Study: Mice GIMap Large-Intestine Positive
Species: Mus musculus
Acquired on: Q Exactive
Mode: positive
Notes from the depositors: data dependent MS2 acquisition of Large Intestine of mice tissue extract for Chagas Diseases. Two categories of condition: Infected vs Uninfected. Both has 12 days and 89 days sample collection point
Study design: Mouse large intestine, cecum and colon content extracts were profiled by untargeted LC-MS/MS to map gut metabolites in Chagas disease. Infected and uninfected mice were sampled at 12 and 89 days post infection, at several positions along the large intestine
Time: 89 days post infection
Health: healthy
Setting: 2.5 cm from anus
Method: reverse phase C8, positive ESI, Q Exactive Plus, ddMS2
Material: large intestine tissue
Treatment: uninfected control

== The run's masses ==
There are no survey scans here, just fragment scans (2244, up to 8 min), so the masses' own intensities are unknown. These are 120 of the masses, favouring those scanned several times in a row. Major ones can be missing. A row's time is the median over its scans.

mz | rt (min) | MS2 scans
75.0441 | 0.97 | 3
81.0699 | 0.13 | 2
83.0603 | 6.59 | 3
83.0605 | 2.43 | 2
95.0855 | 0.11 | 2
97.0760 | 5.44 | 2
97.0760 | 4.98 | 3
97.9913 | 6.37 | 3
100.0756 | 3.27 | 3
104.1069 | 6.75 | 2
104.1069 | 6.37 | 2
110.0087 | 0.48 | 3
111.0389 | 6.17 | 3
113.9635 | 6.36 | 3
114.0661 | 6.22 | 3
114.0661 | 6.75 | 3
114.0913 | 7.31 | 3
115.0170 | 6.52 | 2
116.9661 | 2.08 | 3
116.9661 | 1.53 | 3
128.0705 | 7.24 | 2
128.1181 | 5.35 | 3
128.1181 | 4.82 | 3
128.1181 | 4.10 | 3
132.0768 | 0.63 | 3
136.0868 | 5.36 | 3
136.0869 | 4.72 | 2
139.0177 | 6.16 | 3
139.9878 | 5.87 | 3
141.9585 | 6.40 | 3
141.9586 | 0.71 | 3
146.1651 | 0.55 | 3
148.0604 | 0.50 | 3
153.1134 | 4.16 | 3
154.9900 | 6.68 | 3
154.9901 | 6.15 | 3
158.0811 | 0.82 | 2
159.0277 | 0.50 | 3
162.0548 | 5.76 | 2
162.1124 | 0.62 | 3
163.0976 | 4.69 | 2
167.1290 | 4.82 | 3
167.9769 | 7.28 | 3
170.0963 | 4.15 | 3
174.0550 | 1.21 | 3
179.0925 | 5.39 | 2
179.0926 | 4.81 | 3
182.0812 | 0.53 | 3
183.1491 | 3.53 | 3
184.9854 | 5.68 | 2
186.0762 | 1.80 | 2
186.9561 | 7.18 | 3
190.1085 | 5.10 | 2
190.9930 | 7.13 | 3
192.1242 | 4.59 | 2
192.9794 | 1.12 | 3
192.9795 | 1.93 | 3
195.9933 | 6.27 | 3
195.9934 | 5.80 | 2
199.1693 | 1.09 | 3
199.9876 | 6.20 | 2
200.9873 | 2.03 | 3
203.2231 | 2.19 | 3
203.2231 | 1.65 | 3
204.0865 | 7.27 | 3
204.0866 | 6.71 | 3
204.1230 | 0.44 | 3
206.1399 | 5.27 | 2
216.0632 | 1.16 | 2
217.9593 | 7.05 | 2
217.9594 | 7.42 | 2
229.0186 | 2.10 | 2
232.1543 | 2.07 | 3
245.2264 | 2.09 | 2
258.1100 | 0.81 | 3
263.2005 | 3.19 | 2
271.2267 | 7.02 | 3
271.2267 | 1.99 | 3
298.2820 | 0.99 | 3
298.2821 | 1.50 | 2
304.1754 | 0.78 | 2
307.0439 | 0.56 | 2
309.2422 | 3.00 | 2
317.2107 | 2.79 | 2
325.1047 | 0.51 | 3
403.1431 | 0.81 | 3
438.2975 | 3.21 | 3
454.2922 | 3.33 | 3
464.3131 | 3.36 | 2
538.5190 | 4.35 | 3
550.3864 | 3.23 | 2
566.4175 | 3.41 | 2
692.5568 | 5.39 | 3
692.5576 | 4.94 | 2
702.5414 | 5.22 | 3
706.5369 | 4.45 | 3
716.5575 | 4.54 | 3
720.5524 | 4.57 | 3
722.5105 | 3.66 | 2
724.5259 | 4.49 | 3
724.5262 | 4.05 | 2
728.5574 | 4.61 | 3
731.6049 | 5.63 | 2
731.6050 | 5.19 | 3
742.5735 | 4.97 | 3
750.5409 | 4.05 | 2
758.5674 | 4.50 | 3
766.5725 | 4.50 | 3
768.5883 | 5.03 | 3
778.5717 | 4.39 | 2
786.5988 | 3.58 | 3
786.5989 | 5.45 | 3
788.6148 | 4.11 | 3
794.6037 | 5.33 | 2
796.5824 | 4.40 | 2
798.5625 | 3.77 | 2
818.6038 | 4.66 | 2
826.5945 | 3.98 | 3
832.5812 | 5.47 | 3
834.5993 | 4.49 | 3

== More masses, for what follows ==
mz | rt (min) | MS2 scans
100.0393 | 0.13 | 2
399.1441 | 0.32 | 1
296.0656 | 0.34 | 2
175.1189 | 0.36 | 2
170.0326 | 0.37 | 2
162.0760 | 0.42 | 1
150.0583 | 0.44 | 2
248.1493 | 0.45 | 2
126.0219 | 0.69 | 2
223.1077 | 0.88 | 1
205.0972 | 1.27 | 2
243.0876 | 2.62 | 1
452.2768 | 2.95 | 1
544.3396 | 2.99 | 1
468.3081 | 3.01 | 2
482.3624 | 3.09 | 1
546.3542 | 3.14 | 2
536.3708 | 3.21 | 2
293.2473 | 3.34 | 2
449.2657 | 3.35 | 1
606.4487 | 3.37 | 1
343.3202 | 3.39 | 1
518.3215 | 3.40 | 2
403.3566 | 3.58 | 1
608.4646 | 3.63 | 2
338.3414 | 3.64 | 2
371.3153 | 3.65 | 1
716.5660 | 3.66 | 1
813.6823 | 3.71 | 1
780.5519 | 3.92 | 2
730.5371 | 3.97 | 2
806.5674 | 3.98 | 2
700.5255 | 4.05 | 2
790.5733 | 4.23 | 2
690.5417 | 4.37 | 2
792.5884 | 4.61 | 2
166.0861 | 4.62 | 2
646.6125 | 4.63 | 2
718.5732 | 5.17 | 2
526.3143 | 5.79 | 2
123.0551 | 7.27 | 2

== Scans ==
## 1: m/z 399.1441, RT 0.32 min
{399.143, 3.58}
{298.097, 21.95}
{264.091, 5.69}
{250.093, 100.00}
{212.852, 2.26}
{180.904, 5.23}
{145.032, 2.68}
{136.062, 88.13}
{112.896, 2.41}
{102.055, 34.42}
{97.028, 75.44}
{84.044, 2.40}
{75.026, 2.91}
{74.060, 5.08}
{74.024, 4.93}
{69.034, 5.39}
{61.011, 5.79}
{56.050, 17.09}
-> Putatively S-adenosyl-L-methionine (C15H23N6O5S, [M]+): C[S+](CCC(N)C(=O)O)CC1OC(n2cnc3c(N)ncnc32)C(O)C1O.
Annotated peaks:
- 56.050: C3H6N+
- 61.011: C2H5S+
- 69.034: C4H5O+
- 74.024: C2H4NO2+
- 74.060: C3H8NO+
- 75.026: C3H7S+
- 84.044: C4H6NO+
- 97.028: C5H5O2+
- 102.055: C4H8NO2+ (*CCC(N)C(=O)O)
- 136.062: C5H6N5+ protonated adenine
- 145.032: C6H9O2S+
- 250.093: C10H12N5O3+ (*CC1OC(n2cnc3c(N)ncnc32)C(O)C1O)
- 298.097: C11H16N5O3S+
- 399.143: C15H23N6O5S+ (precursor)

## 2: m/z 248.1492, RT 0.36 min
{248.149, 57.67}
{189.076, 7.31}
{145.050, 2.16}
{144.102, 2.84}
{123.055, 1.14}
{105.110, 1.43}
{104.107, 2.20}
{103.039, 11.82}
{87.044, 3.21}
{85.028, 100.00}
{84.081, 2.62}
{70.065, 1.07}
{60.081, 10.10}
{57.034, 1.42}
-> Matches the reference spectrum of CAR 4:0;O: C11H21NO5, ion [M+H]+.
Annotated peaks:
- 60.081: C3H10N+
- 85.028: C4H5O2+
- 103.039: C4H7O3+
- 144.102: C7H14NO2+
- 189.076: C8H13O5+ loss of C3H9N
- 248.149: C11H22NO5+ (precursor)

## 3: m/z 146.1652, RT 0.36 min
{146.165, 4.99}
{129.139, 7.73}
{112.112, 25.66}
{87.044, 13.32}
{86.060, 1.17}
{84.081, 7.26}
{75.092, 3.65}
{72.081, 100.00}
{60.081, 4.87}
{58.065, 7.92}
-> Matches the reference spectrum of spermidine. Formula C7H19N3, ion [M+H]+, structure NCCCCNCCCN.
Annotated peaks:
- 58.065: C3H8N+ loss of C4H12N2
- 72.081: C4H10N+ (*CCCCN)
- 75.092: C3H11N2+ loss of C4H9N
- 129.139: C7H17N2+ loss of NH3
- 146.165: C7H20N3+ (precursor)

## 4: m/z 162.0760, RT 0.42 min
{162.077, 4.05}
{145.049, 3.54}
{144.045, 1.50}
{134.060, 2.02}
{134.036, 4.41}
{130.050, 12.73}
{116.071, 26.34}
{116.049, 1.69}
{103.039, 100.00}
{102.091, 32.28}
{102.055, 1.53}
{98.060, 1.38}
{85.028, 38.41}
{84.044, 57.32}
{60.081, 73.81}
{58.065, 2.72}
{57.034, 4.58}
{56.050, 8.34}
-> [M+H]+ of C6H11NO4; best candidate, uncertain: Glutamic acid gamma methyl ester, COC(=O)CCC(N)C(=O)O. Likely class: Carboxylic acids and derivatives.
Annotated peaks:
- 56.050: C3H6N+
- 57.034: C3H5O+
- 60.081: C3H10N+
- 84.044: C4H6NO+ loss of C2H6O3
- 85.028: C4H5O2+ loss of C2H7NO2
- 103.039: C4H7O3+ loss of C2H5NO
- 116.071: C5H10NO2+ loss of CH2O2
- 130.050: C5H8NO3+ loss of CH4O
- 162.077: C6H12NO4+ (precursor)
Chance of each structure for C6H11NO4 [M+H]+:
- Glutamic acid gamma methyl ester, COC(=O)CCC(N)C(=O)O 0.68
- methyl glutamate, COC(=O)C(N)CCC(=O)O 0.03
- none of these 0.29

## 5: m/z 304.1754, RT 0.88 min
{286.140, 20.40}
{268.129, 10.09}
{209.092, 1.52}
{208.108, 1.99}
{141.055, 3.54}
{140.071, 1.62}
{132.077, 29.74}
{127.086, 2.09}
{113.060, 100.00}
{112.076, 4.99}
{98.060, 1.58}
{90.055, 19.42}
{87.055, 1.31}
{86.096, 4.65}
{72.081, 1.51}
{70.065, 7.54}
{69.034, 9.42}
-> [M+NH4]+ of C14H22O6; best candidate, uncertain: C=C(C)C(=O)OCCOCCOCCOC(=O)C(=C)C. Likely class: Carboxylic acids and derivatives.
Annotated peaks:
- 69.034: C4H5O+
- 113.060: C6H9O2+
- 268.129: C14H20O5+•
Chance of each structure for C14H22O6 [M+NH4]+:
- C=C(C)C(=O)OCCOCCOCCOC(=O)C(=C)C 0.57
- none of these 0.43

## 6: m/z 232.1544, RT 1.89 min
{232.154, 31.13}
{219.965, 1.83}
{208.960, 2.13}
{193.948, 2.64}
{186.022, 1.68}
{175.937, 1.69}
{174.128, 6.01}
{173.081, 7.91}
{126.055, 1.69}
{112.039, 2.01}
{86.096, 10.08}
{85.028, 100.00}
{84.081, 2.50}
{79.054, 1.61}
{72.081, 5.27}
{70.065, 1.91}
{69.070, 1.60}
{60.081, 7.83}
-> [M+H]+ of CAR 4:0, C11H21NO4 (rule-based lipid annotation).
Annotated peaks:
- 60.081: C3H10N+
- 72.081: C4H10N+
- 85.028: C4H5O2+
- 86.096: C5H12N+
- 173.081: C8H13O4+ loss of C3H9N
- 232.154: C11H22NO4+ (precursor)

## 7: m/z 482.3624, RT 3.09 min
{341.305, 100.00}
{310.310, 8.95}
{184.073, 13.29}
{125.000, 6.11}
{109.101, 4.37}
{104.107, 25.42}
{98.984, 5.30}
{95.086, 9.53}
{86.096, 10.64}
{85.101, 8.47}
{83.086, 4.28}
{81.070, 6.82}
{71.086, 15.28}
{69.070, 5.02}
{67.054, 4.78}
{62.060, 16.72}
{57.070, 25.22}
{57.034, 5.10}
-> Tentatively the lipid LPC O-16:0 (C24H52NO6P, [M+H]+).
Annotated peaks:
- 57.034: C3H5O+
- 57.070: C4H9+
- 62.060: C2H8NO+
- 67.054: C5H7+
- 69.070: C5H9+
- 71.086: C5H11+
- 81.070: C6H9+
- 83.086: C6H11+
- 85.101: C6H13+
- 86.096: C5H12N+
- 95.086: C7H11+
- 98.984: H4O4P+
- 104.107: C5H14NO+
- 109.101: C8H13+
- 125.000: C2H6O4P+
- 184.073: C5H15NO4P+
- 310.310: C20H40NO+
- 341.305: C21H41O3+

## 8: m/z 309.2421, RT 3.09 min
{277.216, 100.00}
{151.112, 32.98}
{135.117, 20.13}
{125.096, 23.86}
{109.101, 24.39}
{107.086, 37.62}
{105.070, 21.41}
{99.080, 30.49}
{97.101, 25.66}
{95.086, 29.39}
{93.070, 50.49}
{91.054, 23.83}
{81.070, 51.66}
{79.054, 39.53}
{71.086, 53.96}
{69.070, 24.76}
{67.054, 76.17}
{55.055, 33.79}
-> Tentatively the lipid FA 18:3;O methyl ester (C19H32O3, [M+H]+).
Annotated peaks:
- 55.055: C4H7+
- 67.054: C5H7+
- 69.070: C5H9+
- 71.086: C5H11+
- 79.054: C6H7+
- 81.070: C6H9+
- 91.054: C7H7+
- 93.070: C7H9+
- 95.086: C7H11+
- 97.101: C7H13+
- 99.080: C6H11O+
- 105.070: C8H9+
- 107.086: C8H11+
- 109.101: C8H13+
- 125.096: C8H13O+
- 135.117: C10H15+
- 151.112: C10H15O+
- 277.216: C18H29O2+ loss of CH4O

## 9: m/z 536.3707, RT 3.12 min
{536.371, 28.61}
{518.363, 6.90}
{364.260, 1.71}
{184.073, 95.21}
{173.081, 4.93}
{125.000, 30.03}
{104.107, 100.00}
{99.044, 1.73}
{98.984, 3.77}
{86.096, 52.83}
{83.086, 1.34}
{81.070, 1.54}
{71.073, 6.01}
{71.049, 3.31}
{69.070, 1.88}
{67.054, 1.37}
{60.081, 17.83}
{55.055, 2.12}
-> Lipid: LPC 19:1 (C27H54NO7P, [M+H]+).
Annotated peaks:
- 60.081: C3H10N+
- 86.096: C5H12N+
- 104.107: C5H14NO+
- 125.000: C2H6O4P+
- 173.081: C8H13O4+
- 184.073: C5H15NO4P+
- 536.371: C27H55NO7P+ (precursor)

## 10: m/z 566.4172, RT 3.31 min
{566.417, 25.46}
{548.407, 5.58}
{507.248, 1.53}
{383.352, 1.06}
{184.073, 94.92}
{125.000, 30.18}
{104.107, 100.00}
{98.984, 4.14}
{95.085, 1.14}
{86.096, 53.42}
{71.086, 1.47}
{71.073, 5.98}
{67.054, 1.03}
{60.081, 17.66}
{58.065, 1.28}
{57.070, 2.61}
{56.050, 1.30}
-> Level 3: LPC 21:0 | C29H60NO7P | [M+H]+.
Annotated peaks:
- 60.081: C3H10N+
- 86.096: C5H12N+
- 98.984: H4O4P+
- 104.107: C5H14NO+
- 125.000: C2H6O4P+
- 184.073: C5H15NO4P+
- 548.407: C29H59NO6P+ loss of H2O
- 566.417: C29H61NO7P+ (precursor)

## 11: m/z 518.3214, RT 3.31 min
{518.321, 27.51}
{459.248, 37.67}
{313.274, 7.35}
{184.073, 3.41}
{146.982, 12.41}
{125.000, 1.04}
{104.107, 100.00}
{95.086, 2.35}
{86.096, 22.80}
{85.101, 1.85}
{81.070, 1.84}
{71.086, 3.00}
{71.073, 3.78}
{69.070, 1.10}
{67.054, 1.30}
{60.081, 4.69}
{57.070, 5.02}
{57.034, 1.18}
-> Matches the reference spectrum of LPC 16:0: C24H50NO7P, ion [M+Na]+. Class: lysophosphatidylcholine.
Annotated peaks:
- 57.070: C4H9+
- 60.081: C3H10N+
- 71.086: C5H11+
- 86.096: C5H12N+
- 95.086: C7H11+
- 104.107: C5H14NO+
- 146.982: C2H5NaO4P+
- 313.274: C19H37O3+
- 459.248: C21H41NaO7P+ loss of C3H9N
- 518.321: C24H50NNaO7P+ (precursor)

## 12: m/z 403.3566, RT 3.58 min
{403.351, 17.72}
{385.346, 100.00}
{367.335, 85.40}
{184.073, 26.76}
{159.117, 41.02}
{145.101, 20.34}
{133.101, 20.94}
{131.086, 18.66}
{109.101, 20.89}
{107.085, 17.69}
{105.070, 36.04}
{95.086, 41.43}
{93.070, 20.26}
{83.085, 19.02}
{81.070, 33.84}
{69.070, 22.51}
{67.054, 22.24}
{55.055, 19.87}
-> C27H46O2, [M+H]+, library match (level 2). SMILES CC(C)CCCC(C)C1CCC2C3CC4OC45CC(O)CCC5(C)C3CCC12C.
Annotated peaks:
- 67.054: C5H7+
- 69.070: C5H9+
- 81.070: C6H9+
- 83.085: C6H11+
- 93.070: C7H9+
- 95.086: C7H11+
- 105.070: C8H9+
- 107.085: C8H11+
- 109.101: C8H13+
- 131.086: C10H11+
- 133.101: C10H13+
- 145.101: C11H13+
- 159.117: C12H15+
- 367.335: C27H43+ loss of 2 H2O
- 385.346: C27H45O+ loss of H2O

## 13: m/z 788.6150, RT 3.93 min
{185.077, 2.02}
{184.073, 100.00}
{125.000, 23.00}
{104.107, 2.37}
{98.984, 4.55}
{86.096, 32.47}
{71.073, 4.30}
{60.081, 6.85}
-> phosphatidylcholine; PC 36:1; C44H86NO8P; [M+H]+.
Annotated peaks:
- 60.081: C3H10N+
- 86.096: C5H12N+
- 98.984: H4O4P+
- 125.000: C2H6O4P+
- 184.073: C5H15NO4P+

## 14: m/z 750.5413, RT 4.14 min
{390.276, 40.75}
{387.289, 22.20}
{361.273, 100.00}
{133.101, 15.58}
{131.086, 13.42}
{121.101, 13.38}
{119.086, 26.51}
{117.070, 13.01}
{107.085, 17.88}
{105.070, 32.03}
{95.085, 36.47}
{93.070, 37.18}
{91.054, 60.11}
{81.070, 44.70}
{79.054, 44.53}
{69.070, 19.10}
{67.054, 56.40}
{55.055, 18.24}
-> Tentative: PE O-38:6 (C43H76NO7P, [M+H]+).
Annotated peaks:
- 67.054: C5H7+
- 79.054: C6H7+
- 81.070: C6H9+
- 91.054: C7H7+
- 93.070: C7H9+
- 95.085: C7H11+
- 105.070: C8H9+
- 107.085: C8H11+
- 117.070: C9H9+
- 119.086: C9H11+
- 121.101: C9H13+
- 131.086: C10H11+
- 133.101: C10H13+
- 361.273: C23H37O3+
- 387.289: C25H39O3+
- 390.276: C20H41NO4P+

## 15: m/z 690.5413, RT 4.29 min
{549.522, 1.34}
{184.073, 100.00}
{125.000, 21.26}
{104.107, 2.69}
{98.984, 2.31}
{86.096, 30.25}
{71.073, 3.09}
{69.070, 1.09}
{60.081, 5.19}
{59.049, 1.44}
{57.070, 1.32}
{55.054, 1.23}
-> ether phosphatidylcholine; PC O-30:1; C38H76NO7P; [M+H]+. Sum composition; the individual chains are not resolved.
Annotated peaks:
- 60.081: C3H10N+
- 86.096: C5H12N+
- 125.000: C2H6O4P+
- 184.073: C5H15NO4P+

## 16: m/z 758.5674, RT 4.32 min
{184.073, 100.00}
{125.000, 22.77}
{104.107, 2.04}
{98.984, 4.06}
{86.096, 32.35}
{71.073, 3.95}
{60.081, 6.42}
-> PC 34:2, C42H80NO8P, [M+H]+; phosphatidylcholine by its class-specific fragments.
Annotated peaks:
- 60.081: C3H10N+
- 86.096: C5H12N+
- 98.984: H4O4P+
- 125.000: C2H6O4P+
- 184.073: C5H15NO4P+

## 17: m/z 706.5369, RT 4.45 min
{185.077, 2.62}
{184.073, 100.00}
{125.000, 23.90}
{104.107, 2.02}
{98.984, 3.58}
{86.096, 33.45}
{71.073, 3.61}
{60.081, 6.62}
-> PC 30:0, C38H76NO8P, [M+H]+; phosphatidylcholine by its class-specific fragments. Only the total of carbons and double bonds is known.
Annotated peaks:
- 60.081: C3H10N+
- 86.096: C5H12N+
- 125.000: C2H6O4P+
- 184.073: C5H15NO4P+

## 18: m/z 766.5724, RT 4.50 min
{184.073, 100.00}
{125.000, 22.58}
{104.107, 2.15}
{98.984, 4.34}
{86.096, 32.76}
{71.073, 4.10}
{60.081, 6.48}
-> [M+H]+ of PC O-36:5, C44H80NO7P (rule-based lipid annotation).
Annotated peaks:
- 60.081: C3H10N+
- 86.096: C5H12N+
- 98.984: H4O4P+
- 125.000: C2H6O4P+
- 184.073: C5H15NO4P+

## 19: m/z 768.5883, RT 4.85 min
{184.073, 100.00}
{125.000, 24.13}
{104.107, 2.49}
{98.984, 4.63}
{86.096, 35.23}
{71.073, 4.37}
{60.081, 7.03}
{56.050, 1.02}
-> [M+H]+ of PC O-36:4, C44H82NO7P (rule-based lipid annotation).
Annotated peaks:
- 60.081: C3H10N+
- 86.096: C5H12N+
- 98.984: H4O4P+
- 125.000: C2H6O4P+
- 184.073: C5H15NO4P+

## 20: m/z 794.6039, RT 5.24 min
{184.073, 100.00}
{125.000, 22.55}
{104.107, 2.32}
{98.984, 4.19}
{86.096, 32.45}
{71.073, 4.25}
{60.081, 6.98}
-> ether phosphatidylcholine; PC O-38:5; C46H84NO7P; [M+H]+.
Annotated peaks:
- 60.081: C3H10N+
- 86.096: C5H12N+
- 98.984: H4O4P+
- 125.000: C2H6O4P+
- 184.073: C5H15NO4P+

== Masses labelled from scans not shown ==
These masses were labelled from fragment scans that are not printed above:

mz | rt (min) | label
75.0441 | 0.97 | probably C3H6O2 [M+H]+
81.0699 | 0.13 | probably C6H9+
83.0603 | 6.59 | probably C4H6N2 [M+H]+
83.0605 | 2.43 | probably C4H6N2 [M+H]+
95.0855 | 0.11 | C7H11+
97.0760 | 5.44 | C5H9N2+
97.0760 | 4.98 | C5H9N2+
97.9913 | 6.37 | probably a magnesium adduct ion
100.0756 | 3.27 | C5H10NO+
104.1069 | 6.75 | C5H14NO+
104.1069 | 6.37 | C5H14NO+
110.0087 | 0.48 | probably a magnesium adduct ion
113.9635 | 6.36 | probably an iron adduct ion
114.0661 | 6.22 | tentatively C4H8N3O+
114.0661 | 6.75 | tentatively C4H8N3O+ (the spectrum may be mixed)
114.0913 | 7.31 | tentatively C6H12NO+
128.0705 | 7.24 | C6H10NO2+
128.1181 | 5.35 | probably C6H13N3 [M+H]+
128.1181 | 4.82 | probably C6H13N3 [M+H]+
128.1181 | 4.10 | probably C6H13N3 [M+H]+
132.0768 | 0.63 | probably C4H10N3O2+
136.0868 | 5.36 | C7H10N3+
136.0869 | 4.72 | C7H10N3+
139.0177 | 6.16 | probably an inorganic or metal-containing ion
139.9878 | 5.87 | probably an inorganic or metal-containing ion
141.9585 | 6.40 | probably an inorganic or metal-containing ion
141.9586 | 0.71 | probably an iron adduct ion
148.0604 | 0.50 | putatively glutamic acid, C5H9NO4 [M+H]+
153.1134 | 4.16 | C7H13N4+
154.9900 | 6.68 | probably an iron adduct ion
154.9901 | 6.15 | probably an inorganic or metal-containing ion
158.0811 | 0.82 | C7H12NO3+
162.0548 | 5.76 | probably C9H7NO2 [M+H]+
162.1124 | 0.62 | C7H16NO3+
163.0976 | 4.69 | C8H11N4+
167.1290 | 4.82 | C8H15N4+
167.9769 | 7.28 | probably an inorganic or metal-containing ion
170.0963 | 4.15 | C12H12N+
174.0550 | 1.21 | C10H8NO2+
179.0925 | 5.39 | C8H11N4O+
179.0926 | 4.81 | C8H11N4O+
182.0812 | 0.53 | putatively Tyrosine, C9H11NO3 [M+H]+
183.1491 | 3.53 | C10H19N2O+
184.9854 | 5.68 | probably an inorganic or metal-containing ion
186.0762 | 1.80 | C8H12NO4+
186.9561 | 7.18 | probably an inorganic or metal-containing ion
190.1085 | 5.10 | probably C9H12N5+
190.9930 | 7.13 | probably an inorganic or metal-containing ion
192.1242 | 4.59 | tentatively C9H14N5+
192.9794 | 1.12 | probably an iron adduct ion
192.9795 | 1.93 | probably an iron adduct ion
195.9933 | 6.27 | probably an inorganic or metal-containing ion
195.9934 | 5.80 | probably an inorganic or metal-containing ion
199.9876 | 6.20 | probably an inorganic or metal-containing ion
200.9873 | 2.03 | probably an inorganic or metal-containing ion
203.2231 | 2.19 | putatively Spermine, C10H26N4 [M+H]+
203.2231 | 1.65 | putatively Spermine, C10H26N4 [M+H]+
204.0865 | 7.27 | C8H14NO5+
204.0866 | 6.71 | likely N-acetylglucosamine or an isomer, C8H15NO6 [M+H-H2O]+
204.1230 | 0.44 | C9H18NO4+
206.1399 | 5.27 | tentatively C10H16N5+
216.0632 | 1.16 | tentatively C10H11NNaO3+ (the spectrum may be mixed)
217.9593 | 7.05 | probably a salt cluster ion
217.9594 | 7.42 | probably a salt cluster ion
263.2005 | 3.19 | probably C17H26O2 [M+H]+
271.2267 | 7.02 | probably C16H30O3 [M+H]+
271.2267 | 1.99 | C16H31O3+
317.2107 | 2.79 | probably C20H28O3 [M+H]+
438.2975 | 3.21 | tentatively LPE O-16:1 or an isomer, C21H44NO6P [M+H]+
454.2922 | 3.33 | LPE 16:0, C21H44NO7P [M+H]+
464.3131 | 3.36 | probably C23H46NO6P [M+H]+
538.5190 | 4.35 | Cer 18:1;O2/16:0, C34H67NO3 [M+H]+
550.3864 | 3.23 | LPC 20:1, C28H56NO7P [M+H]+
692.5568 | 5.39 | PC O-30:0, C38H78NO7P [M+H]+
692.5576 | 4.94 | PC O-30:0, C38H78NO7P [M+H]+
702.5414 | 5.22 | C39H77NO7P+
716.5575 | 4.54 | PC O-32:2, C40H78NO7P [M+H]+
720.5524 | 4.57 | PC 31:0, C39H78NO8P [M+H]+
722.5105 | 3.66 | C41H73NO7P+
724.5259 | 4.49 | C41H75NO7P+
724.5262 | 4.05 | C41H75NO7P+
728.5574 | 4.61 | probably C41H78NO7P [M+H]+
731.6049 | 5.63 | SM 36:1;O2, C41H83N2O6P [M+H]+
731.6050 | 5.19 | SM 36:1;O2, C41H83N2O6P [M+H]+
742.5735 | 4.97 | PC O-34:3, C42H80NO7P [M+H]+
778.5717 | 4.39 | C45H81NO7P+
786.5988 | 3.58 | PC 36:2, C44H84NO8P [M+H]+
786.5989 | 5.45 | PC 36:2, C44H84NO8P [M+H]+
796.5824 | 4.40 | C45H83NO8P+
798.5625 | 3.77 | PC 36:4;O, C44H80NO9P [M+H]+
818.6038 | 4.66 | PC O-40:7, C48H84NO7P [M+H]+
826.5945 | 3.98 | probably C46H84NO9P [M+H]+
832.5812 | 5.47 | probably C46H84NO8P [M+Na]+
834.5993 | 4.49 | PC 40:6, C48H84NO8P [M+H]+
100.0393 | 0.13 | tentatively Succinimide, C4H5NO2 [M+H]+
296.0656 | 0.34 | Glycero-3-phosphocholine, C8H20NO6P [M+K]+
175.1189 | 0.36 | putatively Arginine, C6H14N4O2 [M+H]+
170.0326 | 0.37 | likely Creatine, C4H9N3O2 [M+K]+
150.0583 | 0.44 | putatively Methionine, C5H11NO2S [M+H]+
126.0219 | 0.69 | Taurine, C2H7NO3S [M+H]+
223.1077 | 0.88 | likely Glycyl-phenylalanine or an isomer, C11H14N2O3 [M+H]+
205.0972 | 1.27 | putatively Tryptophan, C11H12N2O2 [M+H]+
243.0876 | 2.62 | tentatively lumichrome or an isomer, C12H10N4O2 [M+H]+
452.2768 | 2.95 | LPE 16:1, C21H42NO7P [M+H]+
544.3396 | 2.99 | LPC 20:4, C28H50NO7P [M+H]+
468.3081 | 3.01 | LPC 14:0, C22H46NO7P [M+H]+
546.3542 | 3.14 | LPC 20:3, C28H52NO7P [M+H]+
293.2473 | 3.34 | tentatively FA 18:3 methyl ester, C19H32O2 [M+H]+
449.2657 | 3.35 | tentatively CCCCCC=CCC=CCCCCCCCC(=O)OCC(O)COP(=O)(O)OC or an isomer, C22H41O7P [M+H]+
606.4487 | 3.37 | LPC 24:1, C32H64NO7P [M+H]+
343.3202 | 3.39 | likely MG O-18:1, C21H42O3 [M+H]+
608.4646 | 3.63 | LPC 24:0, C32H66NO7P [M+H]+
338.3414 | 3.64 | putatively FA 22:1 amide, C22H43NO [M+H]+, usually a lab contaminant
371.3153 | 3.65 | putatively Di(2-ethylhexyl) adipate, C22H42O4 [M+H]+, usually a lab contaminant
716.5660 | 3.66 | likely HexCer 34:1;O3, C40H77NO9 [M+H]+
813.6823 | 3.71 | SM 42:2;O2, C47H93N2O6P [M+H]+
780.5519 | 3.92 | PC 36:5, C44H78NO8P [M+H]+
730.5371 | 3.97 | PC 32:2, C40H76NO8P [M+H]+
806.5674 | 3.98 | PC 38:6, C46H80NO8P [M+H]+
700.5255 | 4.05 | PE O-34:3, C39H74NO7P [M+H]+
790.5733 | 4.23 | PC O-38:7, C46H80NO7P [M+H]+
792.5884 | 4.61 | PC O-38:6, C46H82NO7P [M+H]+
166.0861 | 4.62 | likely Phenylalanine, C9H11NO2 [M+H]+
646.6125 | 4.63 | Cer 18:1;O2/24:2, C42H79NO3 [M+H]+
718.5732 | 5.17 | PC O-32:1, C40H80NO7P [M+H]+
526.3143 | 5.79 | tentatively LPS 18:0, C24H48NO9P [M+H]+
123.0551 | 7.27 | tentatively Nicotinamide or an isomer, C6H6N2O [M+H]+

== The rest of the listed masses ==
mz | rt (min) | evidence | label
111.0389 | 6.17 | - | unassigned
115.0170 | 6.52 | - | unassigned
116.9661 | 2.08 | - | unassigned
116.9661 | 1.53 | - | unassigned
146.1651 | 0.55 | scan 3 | putatively spermidine, C7H19N3 [M+H]+
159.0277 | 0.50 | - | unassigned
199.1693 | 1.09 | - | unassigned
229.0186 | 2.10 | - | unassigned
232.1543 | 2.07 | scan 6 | CAR 4:0, C11H21NO4 [M+H]+
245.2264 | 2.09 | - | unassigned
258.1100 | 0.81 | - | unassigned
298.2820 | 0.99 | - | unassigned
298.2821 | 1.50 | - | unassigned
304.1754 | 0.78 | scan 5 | tentatively C=C(C)C(=O)OCCOCCOCCOC(=O)C(=C)C, C14H22O6 [M+NH4]+, usually a lab contaminant
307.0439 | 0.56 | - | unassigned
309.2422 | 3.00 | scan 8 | tentatively FA 18:3;O methyl ester, C19H32O3 [M+H]+
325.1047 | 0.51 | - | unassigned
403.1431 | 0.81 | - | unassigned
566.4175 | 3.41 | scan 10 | LPC 21:0, C29H60NO7P [M+H]+
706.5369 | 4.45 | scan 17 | PC 30:0, C38H76NO8P [M+H]+
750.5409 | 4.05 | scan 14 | tentatively PE O-38:6 or an isomer, C43H76NO7P [M+H]+
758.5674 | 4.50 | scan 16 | PC 34:2, C42H80NO8P [M+H]+
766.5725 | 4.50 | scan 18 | PC O-36:5, C44H80NO7P [M+H]+
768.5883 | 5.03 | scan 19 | PC O-36:4, C44H82NO7P [M+H]+
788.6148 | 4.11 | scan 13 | PC 36:1, C44H86NO8P [M+H]+
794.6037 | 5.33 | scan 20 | PC O-38:5, C46H84NO7P [M+H]+
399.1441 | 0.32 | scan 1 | putatively S-adenosyl-L-methionine, C15H23N6O5S [M]+
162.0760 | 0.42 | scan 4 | tentatively Glutamic acid gamma methyl ester, C6H11NO4 [M+H]+
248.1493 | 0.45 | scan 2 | putatively CAR 4:0;O, C11H21NO5 [M+H]+
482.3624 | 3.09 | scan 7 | tentatively LPC O-16:0, C24H52NO6P [M+H]+
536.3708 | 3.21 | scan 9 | LPC 19:1, C27H54NO7P [M+H]+
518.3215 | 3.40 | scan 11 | putatively LPC 16:0, C24H50NO7P [M+Na]+
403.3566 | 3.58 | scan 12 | putatively CC(C)CCCC(C)C1CCC2C3CC4OC45CC(O)CCC5(C)C3CCC12C, C27H46O2 [M+H]+
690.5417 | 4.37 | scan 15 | PC O-30:1, C38H76NO7P [M+H]+

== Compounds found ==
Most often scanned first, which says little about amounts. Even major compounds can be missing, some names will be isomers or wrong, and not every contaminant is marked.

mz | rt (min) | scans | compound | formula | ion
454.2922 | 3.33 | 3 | LPE 16:0 | C21H44NO7P | [M+H]+
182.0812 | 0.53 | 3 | putatively Tyrosine | C9H11NO3 | [M+H]+
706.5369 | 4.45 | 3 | PC 30:0 | C38H76NO8P | [M+H]+
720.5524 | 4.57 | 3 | PC 31:0 | C39H78NO8P | [M+H]+
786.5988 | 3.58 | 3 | PC 36:2 | C44H84NO8P | [M+H]+
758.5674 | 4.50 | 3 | PC 34:2 | C42H80NO8P | [M+H]+
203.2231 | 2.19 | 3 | putatively Spermine | C10H26N4 | [M+H]+
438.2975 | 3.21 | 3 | tentatively LPE O-16:1 or an isomer | C21H44NO6P | [M+H]+
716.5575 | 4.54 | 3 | PC O-32:2 | C40H78NO7P | [M+H]+
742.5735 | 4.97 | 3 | PC O-34:3 | C42H80NO7P | [M+H]+
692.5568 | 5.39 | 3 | PC O-30:0 | C38H78NO7P | [M+H]+
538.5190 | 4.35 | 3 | Cer 18:1;O2/16:0 | C34H67NO3 | [M+H]+
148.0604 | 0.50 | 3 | putatively glutamic acid | C5H9NO4 | [M+H]+
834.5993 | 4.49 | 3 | PC 40:6 | C48H84NO8P | [M+H]+
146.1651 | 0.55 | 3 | putatively spermidine | C7H19N3 | [M+H]+
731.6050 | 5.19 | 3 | SM 36:1;O2 | C41H83N2O6P | [M+H]+
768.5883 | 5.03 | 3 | PC O-36:4 | C44H82NO7P | [M+H]+
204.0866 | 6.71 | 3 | likely N-acetylglucosamine or an isomer | C8H15NO6 | [M+H-H2O]+
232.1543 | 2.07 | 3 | CAR 4:0 | C11H21NO4 | [M+H]+
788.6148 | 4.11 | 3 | PC 36:1 | C44H86NO8P | [M+H]+
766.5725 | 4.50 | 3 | PC O-36:5 | C44H80NO7P | [M+H]+
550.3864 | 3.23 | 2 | LPC 20:1 | C28H56NO7P | [M+H]+
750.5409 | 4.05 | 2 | tentatively PE O-38:6 or an isomer | C43H76NO7P | [M+H]+
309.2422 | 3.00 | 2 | tentatively FA 18:3;O methyl ester | C19H32O3 | [M+H]+
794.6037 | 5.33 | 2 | PC O-38:5 | C46H84NO7P | [M+H]+
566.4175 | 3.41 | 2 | LPC 21:0 | C29H60NO7P | [M+H]+
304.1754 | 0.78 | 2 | tentatively C=C(C)C(=O)OCCOCCOCCOC(=O)C(=C)C, usually a lab contaminant | C14H22O6 | [M+NH4]+
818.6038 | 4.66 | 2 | PC O-40:7 | C48H84NO7P | [M+H]+
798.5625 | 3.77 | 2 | PC 36:4;O | C44H80NO9P | [M+H]+
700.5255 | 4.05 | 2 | PE O-34:3 | C39H74NO7P | [M+H]+
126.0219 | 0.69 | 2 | Taurine | C2H7NO3S | [M+H]+
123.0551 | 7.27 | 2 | tentatively Nicotinamide or an isomer | C6H6N2O | [M+H]+
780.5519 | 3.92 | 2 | PC 36:5 | C44H78NO8P | [M+H]+
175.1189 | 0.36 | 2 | putatively Arginine | C6H14N4O2 | [M+H]+
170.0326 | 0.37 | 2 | likely Creatine | C4H9N3O2 | [M+K]+
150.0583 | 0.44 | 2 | putatively Methionine | C5H11NO2S | [M+H]+
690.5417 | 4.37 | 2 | PC O-30:1 | C38H76NO7P | [M+H]+
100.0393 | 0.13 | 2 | tentatively Succinimide | C4H5NO2 | [M+H]+
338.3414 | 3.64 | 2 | putatively FA 22:1 amide, usually a lab contaminant | C22H43NO | [M+H]+
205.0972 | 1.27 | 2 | putatively Tryptophan | C11H12N2O2 | [M+H]+
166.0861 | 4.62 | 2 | likely Phenylalanine | C9H11NO2 | [M+H]+
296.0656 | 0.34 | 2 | Glycero-3-phosphocholine | C8H20NO6P | [M+K]+
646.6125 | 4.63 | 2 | Cer 18:1;O2/24:2 | C42H79NO3 | [M+H]+
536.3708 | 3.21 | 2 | LPC 19:1 | C27H54NO7P | [M+H]+
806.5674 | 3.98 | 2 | PC 38:6 | C46H80NO8P | [M+H]+
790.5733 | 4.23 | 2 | PC O-38:7 | C46H80NO7P | [M+H]+
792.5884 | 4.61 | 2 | PC O-38:6 | C46H82NO7P | [M+H]+
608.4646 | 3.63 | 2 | LPC 24:0 | C32H66NO7P | [M+H]+
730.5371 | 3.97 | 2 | PC 32:2 | C40H76NO8P | [M+H]+
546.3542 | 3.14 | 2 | LPC 20:3 | C28H52NO7P | [M+H]+
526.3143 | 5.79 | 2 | tentatively LPS 18:0 | C24H48NO9P | [M+H]+
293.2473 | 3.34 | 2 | tentatively FA 18:3 methyl ester | C19H32O2 | [M+H]+
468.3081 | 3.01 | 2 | LPC 14:0 | C22H46NO7P | [M+H]+
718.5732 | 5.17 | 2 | PC O-32:1 | C40H80NO7P | [M+H]+
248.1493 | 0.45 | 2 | putatively CAR 4:0;O | C11H21NO5 | [M+H]+
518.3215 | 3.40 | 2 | putatively LPC 16:0 | C24H50NO7P | [M+Na]+
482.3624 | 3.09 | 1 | tentatively LPC O-16:0 | C24H52NO6P | [M+H]+
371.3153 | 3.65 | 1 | putatively Di(2-ethylhexyl) adipate, usually a lab contaminant | C22H42O4 | [M+H]+
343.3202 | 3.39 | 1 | likely MG O-18:1 | C21H42O3 | [M+H]+
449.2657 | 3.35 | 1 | tentatively CCCCCC=CCC=CCCCCCCCC(=O)OCC(O)COP(=O)(O)OC or an isomer | C22H41O7P | [M+H]+
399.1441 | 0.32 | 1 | putatively S-adenosyl-L-methionine | C15H23N6O5S | [M]+
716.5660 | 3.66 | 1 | likely HexCer 34:1;O3 | C40H77NO9 | [M+H]+
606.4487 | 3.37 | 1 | LPC 24:1 | C32H64NO7P | [M+H]+
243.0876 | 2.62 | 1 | tentatively lumichrome or an isomer | C12H10N4O2 | [M+H]+
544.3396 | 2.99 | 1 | LPC 20:4 | C28H50NO7P | [M+H]+
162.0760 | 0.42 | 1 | tentatively Glutamic acid gamma methyl ester | C6H11NO4 | [M+H]+
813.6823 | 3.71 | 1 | SM 42:2;O2 | C47H93N2O6P | [M+H]+
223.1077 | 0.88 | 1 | likely Glycyl-phenylalanine or an isomer | C11H14N2O3 | [M+H]+
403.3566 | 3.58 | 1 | putatively CC(C)CCCC(C)C1CCC2C3CC4OC45CC(O)CCC5(C)C3CCC12C | C27H46O2 | [M+H]+
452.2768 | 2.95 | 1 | LPE 16:1 | C21H42NO7P | [M+H]+